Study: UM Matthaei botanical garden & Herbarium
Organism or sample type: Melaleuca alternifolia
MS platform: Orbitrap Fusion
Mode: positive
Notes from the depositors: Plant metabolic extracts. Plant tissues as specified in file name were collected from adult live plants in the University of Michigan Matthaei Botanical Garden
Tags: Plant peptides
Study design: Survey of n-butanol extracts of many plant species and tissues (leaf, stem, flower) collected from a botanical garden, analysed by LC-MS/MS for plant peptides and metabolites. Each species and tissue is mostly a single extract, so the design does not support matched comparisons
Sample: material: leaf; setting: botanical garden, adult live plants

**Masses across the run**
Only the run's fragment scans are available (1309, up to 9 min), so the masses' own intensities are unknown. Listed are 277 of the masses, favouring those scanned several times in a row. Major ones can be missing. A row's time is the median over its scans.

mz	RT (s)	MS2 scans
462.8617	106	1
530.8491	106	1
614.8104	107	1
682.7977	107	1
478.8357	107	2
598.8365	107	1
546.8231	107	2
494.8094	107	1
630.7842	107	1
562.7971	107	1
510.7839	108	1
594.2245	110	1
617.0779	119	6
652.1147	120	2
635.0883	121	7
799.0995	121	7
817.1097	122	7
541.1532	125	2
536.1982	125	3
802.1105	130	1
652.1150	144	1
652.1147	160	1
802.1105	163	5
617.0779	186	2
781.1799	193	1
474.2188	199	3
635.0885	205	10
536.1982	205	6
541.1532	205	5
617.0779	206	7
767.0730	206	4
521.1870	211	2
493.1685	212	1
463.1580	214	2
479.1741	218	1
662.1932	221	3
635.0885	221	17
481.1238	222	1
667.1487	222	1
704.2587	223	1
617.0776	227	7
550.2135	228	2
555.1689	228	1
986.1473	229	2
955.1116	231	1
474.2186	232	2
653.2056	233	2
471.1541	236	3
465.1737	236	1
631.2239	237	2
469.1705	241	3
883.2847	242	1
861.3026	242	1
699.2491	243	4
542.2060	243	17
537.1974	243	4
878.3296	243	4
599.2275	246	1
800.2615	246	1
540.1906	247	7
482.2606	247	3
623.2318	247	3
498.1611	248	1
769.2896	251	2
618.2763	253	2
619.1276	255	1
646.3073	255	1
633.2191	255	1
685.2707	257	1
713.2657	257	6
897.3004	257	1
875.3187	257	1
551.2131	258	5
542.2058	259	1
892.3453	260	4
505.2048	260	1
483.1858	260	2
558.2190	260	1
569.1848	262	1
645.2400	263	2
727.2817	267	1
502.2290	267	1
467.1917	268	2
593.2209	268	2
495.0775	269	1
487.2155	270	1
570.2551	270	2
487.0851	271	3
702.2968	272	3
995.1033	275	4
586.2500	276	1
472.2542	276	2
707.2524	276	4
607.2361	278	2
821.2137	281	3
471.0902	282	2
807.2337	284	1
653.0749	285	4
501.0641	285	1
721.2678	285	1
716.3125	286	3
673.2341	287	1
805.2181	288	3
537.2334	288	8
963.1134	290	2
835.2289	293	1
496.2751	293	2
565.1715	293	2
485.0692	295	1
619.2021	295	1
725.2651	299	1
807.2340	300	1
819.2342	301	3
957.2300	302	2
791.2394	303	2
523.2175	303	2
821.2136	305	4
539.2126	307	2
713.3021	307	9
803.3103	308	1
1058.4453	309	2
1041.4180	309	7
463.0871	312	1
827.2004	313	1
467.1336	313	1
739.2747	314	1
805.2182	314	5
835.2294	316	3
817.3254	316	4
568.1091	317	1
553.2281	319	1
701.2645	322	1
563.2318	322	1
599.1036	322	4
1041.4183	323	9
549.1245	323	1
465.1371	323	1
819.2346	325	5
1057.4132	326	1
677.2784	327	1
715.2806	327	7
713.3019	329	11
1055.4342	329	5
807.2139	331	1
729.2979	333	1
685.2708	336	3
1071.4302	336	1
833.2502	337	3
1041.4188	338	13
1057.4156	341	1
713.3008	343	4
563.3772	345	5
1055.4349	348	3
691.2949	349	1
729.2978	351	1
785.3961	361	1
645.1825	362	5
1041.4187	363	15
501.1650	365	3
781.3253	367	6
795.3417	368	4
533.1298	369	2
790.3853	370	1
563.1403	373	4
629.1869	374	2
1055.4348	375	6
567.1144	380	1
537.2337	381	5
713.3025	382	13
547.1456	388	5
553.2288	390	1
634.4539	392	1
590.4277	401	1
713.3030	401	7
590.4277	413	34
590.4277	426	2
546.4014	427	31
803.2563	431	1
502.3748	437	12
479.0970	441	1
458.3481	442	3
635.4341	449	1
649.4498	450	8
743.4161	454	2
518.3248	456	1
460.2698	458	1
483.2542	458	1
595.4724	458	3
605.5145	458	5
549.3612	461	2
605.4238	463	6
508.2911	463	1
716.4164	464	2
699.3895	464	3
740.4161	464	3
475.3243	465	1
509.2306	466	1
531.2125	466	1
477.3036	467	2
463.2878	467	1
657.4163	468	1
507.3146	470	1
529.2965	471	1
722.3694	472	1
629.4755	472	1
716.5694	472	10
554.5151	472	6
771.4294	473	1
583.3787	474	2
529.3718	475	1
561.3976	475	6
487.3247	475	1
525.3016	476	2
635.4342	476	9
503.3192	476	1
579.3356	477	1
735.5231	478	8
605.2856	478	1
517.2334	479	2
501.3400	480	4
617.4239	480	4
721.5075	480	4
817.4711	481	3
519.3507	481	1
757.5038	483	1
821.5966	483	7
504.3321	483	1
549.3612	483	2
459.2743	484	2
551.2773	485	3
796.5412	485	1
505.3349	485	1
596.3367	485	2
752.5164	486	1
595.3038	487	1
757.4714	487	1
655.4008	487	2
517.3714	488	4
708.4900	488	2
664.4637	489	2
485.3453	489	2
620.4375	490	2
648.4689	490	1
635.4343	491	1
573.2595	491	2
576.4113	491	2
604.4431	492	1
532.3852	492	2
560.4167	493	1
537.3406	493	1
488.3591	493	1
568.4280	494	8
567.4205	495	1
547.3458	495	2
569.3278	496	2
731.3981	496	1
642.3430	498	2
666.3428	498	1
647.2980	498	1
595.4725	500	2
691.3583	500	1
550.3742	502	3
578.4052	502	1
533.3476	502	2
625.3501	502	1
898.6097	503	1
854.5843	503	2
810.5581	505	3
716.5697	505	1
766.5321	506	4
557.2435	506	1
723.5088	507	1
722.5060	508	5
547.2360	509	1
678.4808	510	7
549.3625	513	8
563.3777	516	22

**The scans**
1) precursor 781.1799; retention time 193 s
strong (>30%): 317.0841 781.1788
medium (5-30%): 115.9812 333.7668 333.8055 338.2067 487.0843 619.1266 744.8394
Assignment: Mass differences fit C6H10O5 to 619.1266. Assigned product ions: 619.1266 C26H28NaO16+, 317.0841 C11H18NaO9+. Tentatively O=c1c(OC2OC(CO)C(O)C(O)C2OC2OCC(O)C(O)C2O)c(-c2ccc(O)c(O)c2)oc2cc(OC3OC(CO)C(O)C(O)C3O)cc(O)c12 or a related isomer (C32H38O21, [M+Na]+). Confidence 0.53. Likely class: Flavonoids.
Candidates for C32H38O21 [M+Na]+, with the chance of each:
0.09 O=c1c(OC2OC(CO)C(O)C(O)C2OC2OCC(O)C(O)C2O)c(-c2ccc(O)c(O)c2)oc2cc(OC3OC(CO)C(O)C(O)C3O)cc(O)c12
0.03 Peltatoside 7-O-beta-glucopyranoside, O=c1c(OC2OC(COC3OCC(O)C(O)C3O)C(O)C(O)C2O)c(-c2ccc(O)c(O)c2)oc2cc(OC3OC(CO)C(O)C(O)C3O)cc(O)c12
0.88 other

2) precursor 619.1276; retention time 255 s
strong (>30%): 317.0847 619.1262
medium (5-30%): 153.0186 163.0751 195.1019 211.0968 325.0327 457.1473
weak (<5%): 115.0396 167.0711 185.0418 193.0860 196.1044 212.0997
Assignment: Tentatively Quercetin 3-sambubioside, O=c1c(OC2OC(CO)C(O)C(O)C2OC2OCC(O)C(O)C2O)c(-c2ccc(O)c(O)c2)oc2cc(O)cc(O)c12 or a related isomer (C26H28O16, [M+Na]+). Confidence 0.51.
Candidates for C26H28O16 [M+Na]+, with the chance of each:
0.28 Quercetin 3-sambubioside, O=c1c(OC2OC(CO)C(O)C(O)C2OC2OCC(O)C(O)C2O)c(-c2ccc(O)c(O)c2)oc2cc(O)cc(O)c12
0.05 Quercetin-3-O-vicianoside, O=c1c(OC2OC(COC3OCC(O)C(O)C3O)C(O)C(O)C2O)c(-c2ccc(O)c(O)c2)oc2cc(O)cc(O)c12
0.67 other

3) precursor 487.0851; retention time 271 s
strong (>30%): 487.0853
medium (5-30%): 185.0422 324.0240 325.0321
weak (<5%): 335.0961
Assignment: Mass differences fit C6H10O5 to 325.0321. Peaks explained: 325.0321 C15H10NaO7+, 185.0422 C6H10NaO5+. Tentatively Hyperoside, O=c1c(OC2OC(CO)C(O)C(O)C2O)c(-c2ccc(O)c(O)c2)oc2cc(O)cc(O)c12 or a related isomer (C21H20O12, [M+Na]+). Confidence 0.65. Likely class: Flavonoids.

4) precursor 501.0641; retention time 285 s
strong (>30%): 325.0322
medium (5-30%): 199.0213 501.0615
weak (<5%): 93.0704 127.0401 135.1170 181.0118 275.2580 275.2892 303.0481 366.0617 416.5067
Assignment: Mass differences fit C6H8O6 to 325.0322. Fragment formulas: 325.0322 C15H10NaO7+, 199.0213 C6H8NaO6+. [M+Na]+ of C21H18O13; probably Quercetin-3-O-glucuronide, O=C(O)C1OC(Oc2c(-c3ccc(O)c(O)c3)oc3cc(O)cc(O)c3c2=O)C(O)C(O)C1O or a near isomer. Confidence 0.83.

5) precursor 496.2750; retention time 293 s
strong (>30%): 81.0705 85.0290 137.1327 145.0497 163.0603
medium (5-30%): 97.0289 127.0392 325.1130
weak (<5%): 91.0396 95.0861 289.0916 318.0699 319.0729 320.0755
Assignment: Tentatively Jasminoside N, CC(C)=CCCC(C)=CCOC1OC(COC2OC(CO)C(O)C(O)C2O)C(O)C(O)C1O or a related isomer (C22H38O11, [M+NH4]+). Confidence 0.51.
Candidates for C22H38O11 [M+NH4]+, with the chance of each:
0.12 Jasminoside N, CC(C)=CCCC(C)=CCOC1OC(COC2OC(CO)C(O)C(O)C2O)C(O)C(O)C1O
0.09 C=CC(C)(CCC=C(C)C)OC1OC(CO)C(OC2OC(CO)C(O)C(O)C2O)C(O)C1O
0.06 CC(C)=CCCC(C)=CCOC1OC(CO)C(OC2OC(CO)C(O)C(O)C2O)C(O)C1O
0.03 C=CC(C)(CCC=C(C)C)OC1OC(COC2OC(CO)C(O)C(O)C2O)C(O)C(O)C1O (in silico)
0.70 other

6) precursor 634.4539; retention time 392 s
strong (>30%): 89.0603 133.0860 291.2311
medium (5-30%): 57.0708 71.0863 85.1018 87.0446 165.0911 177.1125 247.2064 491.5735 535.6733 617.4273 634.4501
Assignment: Assigned product ions: 291.2311 C19H31O2+, 133.0860 C6H13O3+, 89.0603 C4H9O2+, 85.1018 C6H13+. Level 3: C33H60O10 | [M+NH4]+ | Nonoxynol-9 or isomer | CCCCCCCCCc1ccc(OCCOCCOCCOCCOCCOCCOCCOCCOCCO)cc1

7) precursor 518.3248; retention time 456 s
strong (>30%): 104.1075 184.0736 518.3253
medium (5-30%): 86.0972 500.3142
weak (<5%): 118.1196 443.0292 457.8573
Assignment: Fragments: 500.3142 C26H47NO6P+, 184.0736 C5H15NO4P+, 104.1075 C5H14NO+. Level 3: LPC 18:3 | C26H48NO7P | [M+H]+.

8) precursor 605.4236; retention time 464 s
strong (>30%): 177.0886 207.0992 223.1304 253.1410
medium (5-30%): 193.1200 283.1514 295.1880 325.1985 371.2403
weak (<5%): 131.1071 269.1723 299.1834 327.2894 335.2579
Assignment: [M+Na]+ of C30H62O10; probably Polidocanol, CCCCCCCCCCCCOCCOCCOCCOCCOCCOCCOCCOCCOCCO or a near isomer. Another ion of the same compound would help confirm this. Confidence 0.73.

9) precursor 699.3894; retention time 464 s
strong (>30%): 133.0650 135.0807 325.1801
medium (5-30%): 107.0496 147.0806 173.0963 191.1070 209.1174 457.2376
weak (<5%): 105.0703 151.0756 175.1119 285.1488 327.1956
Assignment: Fragments: 457.2376 C30H33O4+, 325.1801 C21H25O3+, 173.0963 C12H13O+, 135.0807 C9H11O+, 133.0650 C9H9O+, 107.0496 C7H7O+. Tentatively CCCCOCC(O)COc1ccc(C(C)(C)c2ccc(OCC(O)COc3ccc(C(C)(C)c4ccc(OCC5CO5)cc4)cc3)cc2)cc1 or a related isomer (C43H54O8, [M+H]+). Confidence 0.52. Likely class: Benzene and substituted derivatives.
Candidates for C43H54O8 [M+H]+, with the chance of each:
0.40 CCCCOCC(O)COc1ccc(C(C)(C)c2ccc(OCC(O)COc3ccc(C(C)(C)c4ccc(OCC5CO5)cc4)cc3)cc2)cc1
0.12 CC(C)COCC(O)COc1ccc(C(C)(C)c2ccc(OCC(O)COc3ccc(C(C)(C)c4ccc(OCC5CO5)cc4)cc3)cc2)cc1
0.48 other

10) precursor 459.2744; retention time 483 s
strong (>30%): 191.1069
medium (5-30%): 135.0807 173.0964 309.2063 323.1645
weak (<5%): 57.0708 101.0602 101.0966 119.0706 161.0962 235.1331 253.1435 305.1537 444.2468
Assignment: Peaks explained: 309.2063 C18H29O4+, 191.1069 C12H15O2+, 173.0964 C12H13O+, 135.0807 C9H11O+. Likely CCCCOCCOCC(O)COc1ccc(C(C)(C)c2ccc(OCC3CO3)cc2)cc1 (C27H38O6, [M+H]+). Confidence 0.71. Likely class: Benzene and substituted derivatives.
Candidates for C27H38O6 [M+H]+, with the chance of each:
0.71 CCCCOCCOCC(O)COc1ccc(C(C)(C)c2ccc(OCC3CO3)cc2)cc1
0.29 other

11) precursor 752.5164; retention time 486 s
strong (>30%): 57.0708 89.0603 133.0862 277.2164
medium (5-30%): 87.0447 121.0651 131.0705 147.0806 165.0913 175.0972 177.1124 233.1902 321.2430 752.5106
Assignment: [M+NH4]+ of C38H70O13; best candidate, uncertain: CC(C)(C)CC(C)(C)c1ccc(OCCOCCOCCOCCOCCOCCOCCOCCOCCOCCOCCOCCO)cc1. Confidence 0.58. Likely class: Benzene and substituted derivatives.
Candidates for C38H70O13 [M+NH4]+, with the chance of each:
0.58 CC(C)(C)CC(C)(C)c1ccc(OCCOCCOCCOCCOCCOCCOCCOCCOCCOCCOCCOCCO)cc1
0.08 CCCCCCCCc1ccc(OCCOCCOCCOCCOCCOCCOCCOCCOCCOCCOCCOCCO)cc1
0.34 other

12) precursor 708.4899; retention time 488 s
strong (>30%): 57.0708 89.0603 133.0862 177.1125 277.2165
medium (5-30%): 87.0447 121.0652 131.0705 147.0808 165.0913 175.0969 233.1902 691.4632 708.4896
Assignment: Assigned ions: 133.0862 C6H13O3+, 89.0603 C4H9O2+. [M+NH4]+ of C36H66O12; best candidate, uncertain: Octoxynol-11, CC(C)(C)CC(C)(C)c1ccc(OCCOCCOCCOCCOCCOCCOCCOCCOCCOCCOCCO)cc1. Confidence 0.64. Likely class: Benzene and substituted derivatives.
Candidates for C36H66O12 [M+NH4]+, with the chance of each:
0.64 Octoxynol-11, CC(C)(C)CC(C)(C)c1ccc(OCCOCCOCCOCCOCCOCCOCCOCCOCCOCCOCCO)cc1
0.03 CCCCCCCCc1ccc(OCCOCCOCCOCCOCCOCCOCCOCCOCCOCCOCCO)cc1
0.33 other

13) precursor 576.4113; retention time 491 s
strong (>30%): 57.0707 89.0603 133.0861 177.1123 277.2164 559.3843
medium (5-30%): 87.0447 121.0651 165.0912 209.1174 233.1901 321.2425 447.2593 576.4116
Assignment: Mass differences fit NH3 to 559.3843. [M+NH4]+ of C30H54O9; best candidate, uncertain: Anapoe-X-114, CC(C)(C)CC(C)(C)c1ccc(OCCOCCOCCOCCOCCOCCOCCOCCO)cc1. Confidence 0.54.
Candidates for C30H54O9 [M+NH4]+, with the chance of each:
0.54 Anapoe-X-114, CC(C)(C)CC(C)(C)c1ccc(OCCOCCOCCOCCOCCOCCOCCOCCO)cc1
0.11 CCCCCCCCc1ccc(OCCOCCOCCOCCOCCOCCOCCOCCO)cc1
0.35 other

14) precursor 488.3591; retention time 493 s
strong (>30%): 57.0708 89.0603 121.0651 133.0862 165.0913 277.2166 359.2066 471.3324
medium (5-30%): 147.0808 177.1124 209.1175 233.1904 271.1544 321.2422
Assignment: Mass differences fit NH3 to 471.3324. Assigned product ions: 471.3324 C26H47O7+, 359.2066 C18H31O7+, 165.0913 C10H13O2+. Likely CC(C)(C)CC(C)(C)c1ccc(OCCOCCOCCOCCOCCOCCO)cc1 (C26H46O7, [M+NH4]+). Confidence 0.78.
Candidates for C26H46O7 [M+NH4]+, with the chance of each:
0.78 CC(C)(C)CC(C)(C)c1ccc(OCCOCCOCCOCCOCCOCCO)cc1
0.22 other

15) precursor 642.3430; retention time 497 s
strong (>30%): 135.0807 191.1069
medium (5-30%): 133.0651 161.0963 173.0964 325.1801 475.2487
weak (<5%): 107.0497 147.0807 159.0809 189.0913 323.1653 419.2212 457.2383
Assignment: Peaks explained: 475.2487 C30H35O5+, 325.1801 C21H25O3+, 191.1069 C12H15O2+, 173.0964 C12H13O+, 135.0807 C9H11O+, 133.0651 C9H9O+. Likely CC(C)(c1ccc(OCC(O)COc2ccc(C(C)(C)c3ccc(OCC4CO4)cc3)cc2)cc1)c1ccc(OCC2CO2)cc1 (C39H44O7, [M+NH4]+). Confidence 0.70.
Candidates for C39H44O7 [M+NH4]+, with the chance of each:
0.70 CC(C)(c1ccc(OCC(O)COc2ccc(C(C)(C)c3ccc(OCC4CO4)cc3)cc2)cc1)c1ccc(OCC2CO2)cc1
0.30 other

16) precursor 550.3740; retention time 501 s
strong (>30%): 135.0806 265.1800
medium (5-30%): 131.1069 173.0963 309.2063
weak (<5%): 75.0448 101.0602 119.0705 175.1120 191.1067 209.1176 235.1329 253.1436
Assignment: Assigned product ions: 309.2063 C18H29O4+, 265.1800 C16H25O3+, 253.1436 C14H21O4+, 173.0963 C12H13O+, 135.0806 C9H11O+, 131.1069 C7H15O2+. [M+NH4]+ of C31H48O7; best candidate, uncertain: CCCCOCCOCC(O)COc1ccc(C(C)(C)c2ccc(OCC(O)COCCCC)cc2)cc1. Confidence 0.65. Likely class: Benzene and substituted derivatives.
Candidates for C31H48O7 [M+NH4]+, with the chance of each:
0.65 CCCCOCCOCC(O)COc1ccc(C(C)(C)c2ccc(OCC(O)COCCCC)cc2)cc1
0.03 CC(C)COCCOCC(O)COc1ccc(C(C)(C)c2ccc(OCC(O)COCC(C)C)cc2)cc1 (in silico)
0.32 other

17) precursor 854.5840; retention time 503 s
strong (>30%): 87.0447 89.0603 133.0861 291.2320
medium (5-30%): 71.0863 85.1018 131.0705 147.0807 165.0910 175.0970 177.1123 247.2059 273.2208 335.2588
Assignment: Fragment formulas: 291.2320 C19H31O2+, 247.2059 C17H27O+, 133.0861 C6H13O3+, 89.0603 C4H9O2+, 87.0447 C4H7O2+, 71.0863 C5H11+. Tentatively CCCCCCCCCc1ccc(OCCOCCOCCOCCOCCOCCOCCOCCOCCOCCOCCOCCOCCOCCO)cc1 or a related isomer (C43H80O15, [M+NH4]+). Confidence 0.52.
Candidates for C43H80O15 [M+NH4]+, with the chance of each:
0.33 CCCCCCCCCc1ccc(OCCOCCOCCOCCOCCOCCOCCOCCOCCOCCOCCOCCOCCOCCO)cc1
0.06 CCC(C)CCC(CC)c1ccc(OCCOCCOCCOCCOCCOCCOCCOCCOCCOCCOCCOCCOCCOCCO)cc1
0.04 CCCCCCC(C)(C)c1ccc(OCCOCCOCCOCCOCCOCCOCCOCCOCCOCCOCCOCCOCCOCCO)cc1
0.57 other

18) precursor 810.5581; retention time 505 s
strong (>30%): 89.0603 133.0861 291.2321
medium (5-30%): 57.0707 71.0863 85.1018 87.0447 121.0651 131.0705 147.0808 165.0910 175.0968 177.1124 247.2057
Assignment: Assigned ions: 291.2321 C19H31O2+, 133.0861 C6H13O3+, 89.0603 C4H9O2+. Tentatively CCCCCCCCCc1ccc(OCCOCCOCCOCCOCCOCCOCCOCCOCCOCCOCCOCCOCCO)cc1 or a related isomer (C41H76O14, [M+NH4]+). Confidence 0.52.
Candidates for C41H76O14 [M+NH4]+, with the chance of each:
0.23 CCCCCCCCCc1ccc(OCCOCCOCCOCCOCCOCCOCCOCCOCCOCCOCCOCCOCCO)cc1
0.05 CCCCCCC(C)(C)c1ccc(OCCOCCOCCOCCOCCOCCOCCOCCOCCOCCOCCOCCOCCO)cc1
0.05 CCC(C)CCC(CC)c1ccc(OCCOCCOCCOCCOCCOCCOCCOCCOCCOCCOCCOCCOCCO)cc1
0.03 CCCCCC(C)(CC)c1ccc(OCCOCCOCCOCCOCCOCCOCCOCCOCCOCCOCCOCCOCCO)cc1
0.64 other

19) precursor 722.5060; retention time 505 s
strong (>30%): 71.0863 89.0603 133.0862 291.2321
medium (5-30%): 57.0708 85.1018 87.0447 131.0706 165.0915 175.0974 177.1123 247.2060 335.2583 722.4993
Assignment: Fragment formulas: 291.2321 C19H31O2+, 133.0862 C6H13O3+, 89.0603 C4H9O2+. Tentatively CCCCCCCCCc1ccc(OCCOCCOCCOCCOCCOCCOCCOCCOCCOCCOCCO)cc1 or a related isomer (C37H68O12, [M+NH4]+). Confidence 0.52. Likely class: Phenol ethers.
Candidates for C37H68O12 [M+NH4]+, with the chance of each:
0.37 CCCCCCCCCc1ccc(OCCOCCOCCOCCOCCOCCOCCOCCOCCOCCOCCO)cc1
0.11 CCCCCCC(C)(C)c1ccc(OCCOCCOCCOCCOCCOCCOCCOCCOCCOCCOCCO)cc1
0.06 CCC(C)CCC(CC)c1ccc(OCCOCCOCCOCCOCCOCCOCCOCCOCCOCCOCCO)cc1
0.46 other

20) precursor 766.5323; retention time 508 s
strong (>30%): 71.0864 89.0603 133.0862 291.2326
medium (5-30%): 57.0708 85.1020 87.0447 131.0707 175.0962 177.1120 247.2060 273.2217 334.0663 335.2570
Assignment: Peaks explained: 291.2326 C19H31O2+, 133.0862 C6H13O3+, 89.0603 C4H9O2+. Tentatively CCCCCCCCCc1ccc(OCCOCCOCCOCCOCCOCCOCCOCCOCCOCCOCCOCCO)cc1 or a related isomer (C39H72O13, [M+NH4]+). Confidence 0.53.
Candidates for C39H72O13 [M+NH4]+, with the chance of each:
0.34 CCCCCCCCCc1ccc(OCCOCCOCCOCCOCCOCCOCCOCCOCCOCCOCCOCCO)cc1
0.10 CCCCCCC(C)(C)c1ccc(OCCOCCOCCOCCOCCOCCOCCOCCOCCOCCOCCOCCO)cc1
0.06 CCC(C)CCC(CC)c1ccc(OCCOCCOCCOCCOCCOCCOCCOCCOCCOCCOCCOCCO)cc1
0.03 CCCCC(CCCC)c1ccc(OCCOCCOCCOCCOCCOCCOCCOCCOCCOCCOCCOCCO)cc1
0.47 other

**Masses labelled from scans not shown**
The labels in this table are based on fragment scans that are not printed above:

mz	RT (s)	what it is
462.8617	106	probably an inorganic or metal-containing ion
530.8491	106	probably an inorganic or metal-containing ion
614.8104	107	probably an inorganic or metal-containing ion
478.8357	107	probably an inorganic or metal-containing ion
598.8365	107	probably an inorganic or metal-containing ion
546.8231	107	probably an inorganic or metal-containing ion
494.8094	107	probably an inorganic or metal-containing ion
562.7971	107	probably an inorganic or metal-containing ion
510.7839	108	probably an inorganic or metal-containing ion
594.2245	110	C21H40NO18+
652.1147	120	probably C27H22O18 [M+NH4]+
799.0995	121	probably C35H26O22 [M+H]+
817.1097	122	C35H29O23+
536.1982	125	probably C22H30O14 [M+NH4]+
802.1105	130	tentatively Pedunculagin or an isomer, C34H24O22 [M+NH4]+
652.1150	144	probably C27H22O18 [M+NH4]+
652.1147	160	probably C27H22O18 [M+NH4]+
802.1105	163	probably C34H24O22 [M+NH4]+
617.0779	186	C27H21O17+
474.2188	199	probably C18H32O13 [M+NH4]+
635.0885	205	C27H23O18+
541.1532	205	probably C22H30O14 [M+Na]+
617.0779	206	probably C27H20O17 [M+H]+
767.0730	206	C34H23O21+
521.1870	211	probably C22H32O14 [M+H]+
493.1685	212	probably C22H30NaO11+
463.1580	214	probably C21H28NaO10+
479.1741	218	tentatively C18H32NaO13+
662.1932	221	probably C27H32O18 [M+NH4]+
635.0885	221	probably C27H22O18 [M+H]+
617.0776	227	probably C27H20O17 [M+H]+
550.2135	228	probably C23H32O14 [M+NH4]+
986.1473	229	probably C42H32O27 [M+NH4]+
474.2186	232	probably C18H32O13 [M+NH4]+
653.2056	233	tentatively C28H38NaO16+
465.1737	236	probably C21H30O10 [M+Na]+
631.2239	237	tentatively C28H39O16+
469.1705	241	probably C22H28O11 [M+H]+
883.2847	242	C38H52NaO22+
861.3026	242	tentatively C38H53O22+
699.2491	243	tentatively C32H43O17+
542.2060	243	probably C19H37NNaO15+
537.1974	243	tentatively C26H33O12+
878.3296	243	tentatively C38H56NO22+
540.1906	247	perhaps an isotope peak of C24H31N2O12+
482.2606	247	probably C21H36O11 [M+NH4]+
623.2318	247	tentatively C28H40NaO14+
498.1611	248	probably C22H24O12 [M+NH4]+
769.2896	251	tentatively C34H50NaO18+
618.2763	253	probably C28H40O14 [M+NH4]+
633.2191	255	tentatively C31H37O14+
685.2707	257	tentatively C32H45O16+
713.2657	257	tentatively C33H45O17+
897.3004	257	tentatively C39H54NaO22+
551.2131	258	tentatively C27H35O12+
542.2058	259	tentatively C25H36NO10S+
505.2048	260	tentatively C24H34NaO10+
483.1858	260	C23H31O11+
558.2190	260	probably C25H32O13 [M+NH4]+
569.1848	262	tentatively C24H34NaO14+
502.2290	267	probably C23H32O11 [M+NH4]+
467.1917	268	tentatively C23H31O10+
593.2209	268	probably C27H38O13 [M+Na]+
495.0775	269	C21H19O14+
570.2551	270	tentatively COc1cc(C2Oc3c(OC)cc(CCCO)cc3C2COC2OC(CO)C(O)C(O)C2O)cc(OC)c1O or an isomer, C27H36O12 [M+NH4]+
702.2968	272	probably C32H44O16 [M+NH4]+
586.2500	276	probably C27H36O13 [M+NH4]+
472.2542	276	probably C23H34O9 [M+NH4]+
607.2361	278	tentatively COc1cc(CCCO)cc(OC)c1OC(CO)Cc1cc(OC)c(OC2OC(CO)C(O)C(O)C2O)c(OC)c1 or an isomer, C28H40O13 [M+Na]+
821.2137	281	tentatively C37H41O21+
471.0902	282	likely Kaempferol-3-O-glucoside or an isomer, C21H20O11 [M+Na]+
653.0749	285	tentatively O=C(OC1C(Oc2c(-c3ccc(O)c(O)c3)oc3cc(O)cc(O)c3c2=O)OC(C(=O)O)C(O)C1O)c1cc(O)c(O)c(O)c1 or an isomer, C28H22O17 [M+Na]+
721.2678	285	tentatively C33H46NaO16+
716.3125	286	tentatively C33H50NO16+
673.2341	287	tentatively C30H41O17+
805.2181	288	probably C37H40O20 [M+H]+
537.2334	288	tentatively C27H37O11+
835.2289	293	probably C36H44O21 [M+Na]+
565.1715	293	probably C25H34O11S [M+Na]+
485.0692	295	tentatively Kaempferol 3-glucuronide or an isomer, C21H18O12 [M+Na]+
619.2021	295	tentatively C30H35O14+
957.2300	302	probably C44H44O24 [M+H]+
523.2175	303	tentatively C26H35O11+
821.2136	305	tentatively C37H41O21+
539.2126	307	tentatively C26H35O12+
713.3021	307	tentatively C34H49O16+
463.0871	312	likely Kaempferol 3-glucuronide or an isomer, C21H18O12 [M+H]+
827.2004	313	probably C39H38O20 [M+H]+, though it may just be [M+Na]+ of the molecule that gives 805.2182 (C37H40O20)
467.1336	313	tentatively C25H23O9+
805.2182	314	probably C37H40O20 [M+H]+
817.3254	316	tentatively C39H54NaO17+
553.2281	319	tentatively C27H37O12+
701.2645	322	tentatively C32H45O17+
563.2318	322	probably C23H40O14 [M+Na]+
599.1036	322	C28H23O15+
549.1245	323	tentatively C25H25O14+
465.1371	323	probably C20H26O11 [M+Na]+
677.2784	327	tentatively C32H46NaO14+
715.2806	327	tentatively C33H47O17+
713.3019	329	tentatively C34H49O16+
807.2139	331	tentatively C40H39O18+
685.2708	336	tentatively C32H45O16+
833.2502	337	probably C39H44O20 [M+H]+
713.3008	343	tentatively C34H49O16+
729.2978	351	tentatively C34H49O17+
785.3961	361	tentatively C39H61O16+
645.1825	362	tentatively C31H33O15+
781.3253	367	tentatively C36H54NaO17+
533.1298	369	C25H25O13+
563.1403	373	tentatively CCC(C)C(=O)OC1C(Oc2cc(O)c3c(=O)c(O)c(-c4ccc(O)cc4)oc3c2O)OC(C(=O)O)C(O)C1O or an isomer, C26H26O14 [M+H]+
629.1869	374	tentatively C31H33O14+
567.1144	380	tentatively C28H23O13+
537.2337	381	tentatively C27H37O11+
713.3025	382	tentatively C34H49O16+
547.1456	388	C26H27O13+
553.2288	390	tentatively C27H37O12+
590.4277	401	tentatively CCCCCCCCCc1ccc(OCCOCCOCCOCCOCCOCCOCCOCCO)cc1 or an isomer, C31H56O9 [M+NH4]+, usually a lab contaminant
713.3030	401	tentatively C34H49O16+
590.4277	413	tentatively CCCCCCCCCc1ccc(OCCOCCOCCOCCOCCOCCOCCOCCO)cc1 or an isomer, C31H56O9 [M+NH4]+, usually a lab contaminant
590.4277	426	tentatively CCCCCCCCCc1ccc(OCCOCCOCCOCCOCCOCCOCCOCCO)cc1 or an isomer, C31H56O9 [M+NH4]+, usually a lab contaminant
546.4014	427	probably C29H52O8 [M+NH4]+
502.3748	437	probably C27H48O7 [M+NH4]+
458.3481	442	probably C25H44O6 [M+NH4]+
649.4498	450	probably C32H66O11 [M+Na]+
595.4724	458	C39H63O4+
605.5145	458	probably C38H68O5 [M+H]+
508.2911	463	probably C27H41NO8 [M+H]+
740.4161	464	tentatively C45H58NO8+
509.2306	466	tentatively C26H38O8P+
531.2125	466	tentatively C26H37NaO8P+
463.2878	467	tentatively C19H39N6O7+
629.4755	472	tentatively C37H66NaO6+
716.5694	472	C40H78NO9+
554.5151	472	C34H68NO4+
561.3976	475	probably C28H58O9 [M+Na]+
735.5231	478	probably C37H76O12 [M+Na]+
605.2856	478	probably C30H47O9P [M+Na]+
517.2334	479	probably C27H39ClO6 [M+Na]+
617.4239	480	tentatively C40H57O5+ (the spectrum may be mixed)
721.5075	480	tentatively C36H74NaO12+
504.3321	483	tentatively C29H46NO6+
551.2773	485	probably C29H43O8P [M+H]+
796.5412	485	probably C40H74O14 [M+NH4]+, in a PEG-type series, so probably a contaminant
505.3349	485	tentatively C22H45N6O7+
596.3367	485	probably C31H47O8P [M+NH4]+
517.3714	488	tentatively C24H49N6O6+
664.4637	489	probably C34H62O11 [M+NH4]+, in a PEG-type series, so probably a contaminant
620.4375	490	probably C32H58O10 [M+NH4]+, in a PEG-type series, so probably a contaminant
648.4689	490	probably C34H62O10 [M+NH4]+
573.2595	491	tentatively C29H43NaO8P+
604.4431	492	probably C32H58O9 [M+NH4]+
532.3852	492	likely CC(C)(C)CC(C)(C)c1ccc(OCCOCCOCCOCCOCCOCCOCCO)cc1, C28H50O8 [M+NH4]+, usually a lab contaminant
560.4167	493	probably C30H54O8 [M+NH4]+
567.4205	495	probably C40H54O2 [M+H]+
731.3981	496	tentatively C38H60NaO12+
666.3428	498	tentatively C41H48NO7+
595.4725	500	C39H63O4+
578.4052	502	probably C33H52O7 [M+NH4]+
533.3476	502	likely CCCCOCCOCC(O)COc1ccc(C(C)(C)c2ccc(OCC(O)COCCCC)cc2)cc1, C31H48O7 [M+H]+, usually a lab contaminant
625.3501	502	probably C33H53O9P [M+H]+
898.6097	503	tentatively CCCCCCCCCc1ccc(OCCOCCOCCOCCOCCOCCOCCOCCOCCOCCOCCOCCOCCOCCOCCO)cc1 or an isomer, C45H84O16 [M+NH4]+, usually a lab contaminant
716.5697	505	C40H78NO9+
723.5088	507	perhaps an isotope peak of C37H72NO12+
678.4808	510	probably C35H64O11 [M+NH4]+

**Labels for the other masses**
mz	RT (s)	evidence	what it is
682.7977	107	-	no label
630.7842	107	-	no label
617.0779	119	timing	probably [M+H-H2O]+ of the molecule that gives 652.1147 (C27H22O18)
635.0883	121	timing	probably [M+H]+ of the molecule that gives 652.1147 (C27H22O18)
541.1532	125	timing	probably [M+Na]+ of the molecule that gives 536.1982 (C22H30O14)
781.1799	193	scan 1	tentatively O=c1c(OC2OC(CO)C(O)C(O)C2OC2OCC(O)C(O)C2O)c(-c2ccc(O)c(O)c2)oc2cc(OC3OC(CO)C(O)C(O)C3O)cc(O)c12 or an isomer, C32H38O21 [M+Na]+
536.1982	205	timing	probably [M+NH4]+ of the molecule that gives 541.1532 (C22H30O14)
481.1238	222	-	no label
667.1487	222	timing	probably [M+Na]+ of the molecule that gives 662.1932 (C27H32O18)
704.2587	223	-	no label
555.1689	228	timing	probably [M+Na]+ of the molecule that gives 550.2135 (C23H32O14)
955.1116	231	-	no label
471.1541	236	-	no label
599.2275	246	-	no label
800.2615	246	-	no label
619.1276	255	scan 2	tentatively Quercetin 3-sambubioside or an isomer, C26H28O16 [M+Na]+
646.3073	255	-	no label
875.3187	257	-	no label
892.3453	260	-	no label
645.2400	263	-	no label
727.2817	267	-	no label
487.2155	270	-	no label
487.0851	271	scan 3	tentatively Hyperoside or an isomer, C21H20O12 [M+Na]+
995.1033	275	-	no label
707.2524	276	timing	probably [M+Na]+ of the molecule that gives 702.2968 (C32H44O16)
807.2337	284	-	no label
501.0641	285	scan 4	likely Quercetin-3-O-glucuronide or an isomer, C21H18O13 [M+Na]+
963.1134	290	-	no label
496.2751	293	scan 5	tentatively Jasminoside N or an isomer, C22H38O11 [M+NH4]+
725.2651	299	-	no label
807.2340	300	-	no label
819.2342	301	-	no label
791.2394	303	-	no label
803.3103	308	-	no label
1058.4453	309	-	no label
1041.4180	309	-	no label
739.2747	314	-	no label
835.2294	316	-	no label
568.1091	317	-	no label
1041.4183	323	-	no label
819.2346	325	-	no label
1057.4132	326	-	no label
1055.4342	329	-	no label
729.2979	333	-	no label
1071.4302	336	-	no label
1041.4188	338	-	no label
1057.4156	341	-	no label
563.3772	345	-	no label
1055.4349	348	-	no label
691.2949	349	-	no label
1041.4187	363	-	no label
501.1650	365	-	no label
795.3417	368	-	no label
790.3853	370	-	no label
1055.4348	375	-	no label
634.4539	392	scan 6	tentatively Nonoxynol-9 or an isomer, C33H60O10 [M+NH4]+, usually a lab contaminant
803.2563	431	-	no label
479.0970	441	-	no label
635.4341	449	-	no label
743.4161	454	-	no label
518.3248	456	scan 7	LPC 18:3, C26H48NO7P [M+H]+
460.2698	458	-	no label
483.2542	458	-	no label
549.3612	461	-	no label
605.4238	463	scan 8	likely Polidocanol or an isomer, C30H62O10 [M+Na]+, usually a lab contaminant
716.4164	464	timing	probably [M+NH4]+ of the molecule that gives 699.3895 (C43H54O8)
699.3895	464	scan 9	tentatively CCCCOCC(O)COc1ccc(C(C)(C)c2ccc(OCC(O)COc3ccc(C(C)(C)c4ccc(OCC5CO5)cc4)cc3)cc2)cc1 or an isomer, C43H54O8 [M+H]+
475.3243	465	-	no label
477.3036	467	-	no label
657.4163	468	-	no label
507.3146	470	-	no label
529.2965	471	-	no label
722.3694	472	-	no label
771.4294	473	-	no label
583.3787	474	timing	probably [M+2Na-H]+ of the molecule that gives 561.3976 (C28H58O9)
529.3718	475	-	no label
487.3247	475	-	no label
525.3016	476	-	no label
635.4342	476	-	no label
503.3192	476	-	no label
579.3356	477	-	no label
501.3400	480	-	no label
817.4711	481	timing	probably [M+K]+ of the molecule that gives 796.5412 (C40H74O14), in a PEG-type series, so probably a contaminant
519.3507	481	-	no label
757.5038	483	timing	probably [M+2Na-H]+ of the molecule that gives 735.5231 (C37H76O12)
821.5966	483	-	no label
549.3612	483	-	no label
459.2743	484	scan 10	likely CCCCOCCOCC(O)COc1ccc(C(C)(C)c2ccc(OCC3CO3)cc2)cc1, C27H38O6 [M+H]+, usually a lab contaminant
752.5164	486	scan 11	tentatively CC(C)(C)CC(C)(C)c1ccc(OCCOCCOCCOCCOCCOCCOCCOCCOCCOCCOCCOCCO)cc1, C38H70O13 [M+NH4]+, usually a lab contaminant
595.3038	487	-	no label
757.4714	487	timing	probably [M+Na]+ of the molecule that gives 752.5164 (C38H70O13), usually a lab contaminant
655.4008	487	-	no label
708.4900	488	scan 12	tentatively Octoxynol-11, C36H66O12 [M+NH4]+, usually a lab contaminant
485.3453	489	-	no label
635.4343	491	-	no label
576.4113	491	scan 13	tentatively Anapoe-X-114, C30H54O9 [M+NH4]+, usually a lab contaminant
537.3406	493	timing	probably [M+Na]+ of the molecule that gives 532.3852 (C28H50O8), usually a lab contaminant
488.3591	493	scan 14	likely CC(C)(C)CC(C)(C)c1ccc(OCCOCCOCCOCCOCCOCCO)cc1, C26H46O7 [M+NH4]+, usually a lab contaminant
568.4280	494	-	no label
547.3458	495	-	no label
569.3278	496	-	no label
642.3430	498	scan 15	likely CC(C)(c1ccc(OCC(O)COc2ccc(C(C)(C)c3ccc(OCC4CO4)cc3)cc2)cc1)c1ccc(OCC2CO2)cc1, C39H44O7 [M+NH4]+, usually a lab contaminant
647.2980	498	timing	probably [M+Na]+ of the molecule that gives 642.3430 (C39H44O7), usually a lab contaminant
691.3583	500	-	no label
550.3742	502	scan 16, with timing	probably [M+NH4]+ of the molecule that gives 533.3476 (C31H48O7), usually a lab contaminant
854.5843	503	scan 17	tentatively CCCCCCCCCc1ccc(OCCOCCOCCOCCOCCOCCOCCOCCOCCOCCOCCOCCOCCOCCO)cc1 or an isomer, C43H80O15 [M+NH4]+, usually a lab contaminant
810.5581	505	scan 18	tentatively CCCCCCCCCc1ccc(OCCOCCOCCOCCOCCOCCOCCOCCOCCOCCOCCOCCOCCO)cc1 or an isomer, C41H76O14 [M+NH4]+, usually a lab contaminant
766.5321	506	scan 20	tentatively CCCCCCCCCc1ccc(OCCOCCOCCOCCOCCOCCOCCOCCOCCOCCOCCOCCO)cc1 or an isomer, C39H72O13 [M+NH4]+, usually a lab contaminant
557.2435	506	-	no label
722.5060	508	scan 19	tentatively CCCCCCCCCc1ccc(OCCOCCOCCOCCOCCOCCOCCOCCOCCOCCOCCO)cc1 or an isomer, C37H68O12 [M+NH4]+, usually a lab contaminant
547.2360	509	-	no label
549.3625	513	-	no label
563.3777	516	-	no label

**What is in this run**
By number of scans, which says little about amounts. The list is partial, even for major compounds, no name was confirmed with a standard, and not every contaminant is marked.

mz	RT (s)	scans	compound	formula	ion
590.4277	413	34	tentatively CCCCCCCCCc1ccc(OCCOCCOCCOCCOCCOCCOCCOCCO)cc1 or an isomer, usually a lab contaminant	C31H56O9	[M+NH4]+
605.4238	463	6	likely Polidocanol or an isomer, usually a lab contaminant	C30H62O10	[M+Na]+
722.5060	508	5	tentatively CCCCCCCCCc1ccc(OCCOCCOCCOCCOCCOCCOCCOCCOCCOCCOCCO)cc1 or an isomer, usually a lab contaminant	C37H68O12	[M+NH4]+
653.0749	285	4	tentatively O=C(OC1C(Oc2c(-c3ccc(O)c(O)c3)oc3cc(O)cc(O)c3c2=O)OC(C(=O)O)C(O)C1O)c1cc(O)c(O)c(O)c1 or an isomer	C28H22O17	[M+Na]+
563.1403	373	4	tentatively CCC(C)C(=O)OC1C(Oc2cc(O)c3c(=O)c(O)c(-c4ccc(O)cc4)oc3c2O)OC(C(=O)O)C(O)C1O or an isomer	C26H26O14	[M+H]+
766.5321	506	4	tentatively CCCCCCCCCc1ccc(OCCOCCOCCOCCOCCOCCOCCOCCOCCOCCOCCOCCO)cc1 or an isomer, usually a lab contaminant	C39H72O13	[M+NH4]+
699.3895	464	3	tentatively CCCCOCC(O)COc1ccc(C(C)(C)c2ccc(OCC(O)COc3ccc(C(C)(C)c4ccc(OCC5CO5)cc4)cc3)cc2)cc1 or an isomer	C43H54O8	[M+H]+
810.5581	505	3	tentatively CCCCCCCCCc1ccc(OCCOCCOCCOCCOCCOCCOCCOCCOCCOCCOCCOCCOCCO)cc1 or an isomer, usually a lab contaminant	C41H76O14	[M+NH4]+
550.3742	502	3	likely CCCCOCCOCC(O)COc1ccc(C(C)(C)c2ccc(OCC(O)COCCCC)cc2)cc1, usually a lab contaminant	C31H48O7	probably [M+NH4]+
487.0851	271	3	tentatively Hyperoside or an isomer	C21H20O12	[M+Na]+
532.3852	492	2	likely CC(C)(C)CC(C)(C)c1ccc(OCCOCCOCCOCCOCCOCCOCCO)cc1, usually a lab contaminant	C28H50O8	[M+NH4]+
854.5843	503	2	tentatively CCCCCCCCCc1ccc(OCCOCCOCCOCCOCCOCCOCCOCCOCCOCCOCCOCCOCCOCCO)cc1 or an isomer, usually a lab contaminant	C43H80O15	[M+NH4]+
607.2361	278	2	tentatively COc1cc(CCCO)cc(OC)c1OC(CO)Cc1cc(OC)c(OC2OC(CO)C(O)C(O)C2O)c(OC)c1 or an isomer	C28H40O13	[M+Na]+
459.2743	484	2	likely CCCCOCCOCC(O)COc1ccc(C(C)(C)c2ccc(OCC3CO3)cc2)cc1, usually a lab contaminant	C27H38O6	[M+H]+
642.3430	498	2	likely CC(C)(c1ccc(OCC(O)COc2ccc(C(C)(C)c3ccc(OCC4CO4)cc3)cc2)cc1)c1ccc(OCC2CO2)cc1, usually a lab contaminant	C39H44O7	[M+NH4]+
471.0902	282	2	likely Kaempferol-3-O-glucoside or an isomer	C21H20O11	[M+Na]+
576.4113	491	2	tentatively Anapoe-X-114, usually a lab contaminant	C30H54O9	[M+NH4]+
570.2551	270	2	tentatively COc1cc(C2Oc3c(OC)cc(CCCO)cc3C2COC2OC(CO)C(O)C(O)C2O)cc(OC)c1O or an isomer	C27H36O12	[M+NH4]+
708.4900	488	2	tentatively Octoxynol-11, usually a lab contaminant	C36H66O12	[M+NH4]+
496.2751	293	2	tentatively Jasminoside N or an isomer	C22H38O11	[M+NH4]+
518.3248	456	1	LPC 18:3	C26H48NO7P	[M+H]+
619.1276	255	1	tentatively Quercetin 3-sambubioside or an isomer	C26H28O16	[M+Na]+
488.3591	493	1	likely CC(C)(C)CC(C)(C)c1ccc(OCCOCCOCCOCCOCCOCCO)cc1, usually a lab contaminant	C26H46O7	[M+NH4]+
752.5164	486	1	tentatively CC(C)(C)CC(C)(C)c1ccc(OCCOCCOCCOCCOCCOCCOCCOCCOCCOCCOCCOCCO)cc1, usually a lab contaminant	C38H70O13	[M+NH4]+
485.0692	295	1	tentatively Kaempferol 3-glucuronide or an isomer	C21H18O12	[M+Na]+
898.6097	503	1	tentatively CCCCCCCCCc1ccc(OCCOCCOCCOCCOCCOCCOCCOCCOCCOCCOCCOCCOCCOCCOCCO)cc1 or an isomer, usually a lab contaminant	C45H84O16	[M+NH4]+
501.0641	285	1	likely Quercetin-3-O-glucuronide or an isomer	C21H18O13	[M+Na]+
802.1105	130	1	tentatively Pedunculagin or an isomer	C34H24O22	[M+NH4]+
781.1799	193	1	tentatively O=c1c(OC2OC(CO)C(O)C(O)C2OC2OCC(O)C(O)C2O)c(-c2ccc(O)c(O)c2)oc2cc(OC3OC(CO)C(O)C(O)C3O)cc(O)c12 or an isomer	C32H38O21	[M+Na]+
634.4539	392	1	tentatively Nonoxynol-9 or an isomer, usually a lab contaminant	C33H60O10	[M+NH4]+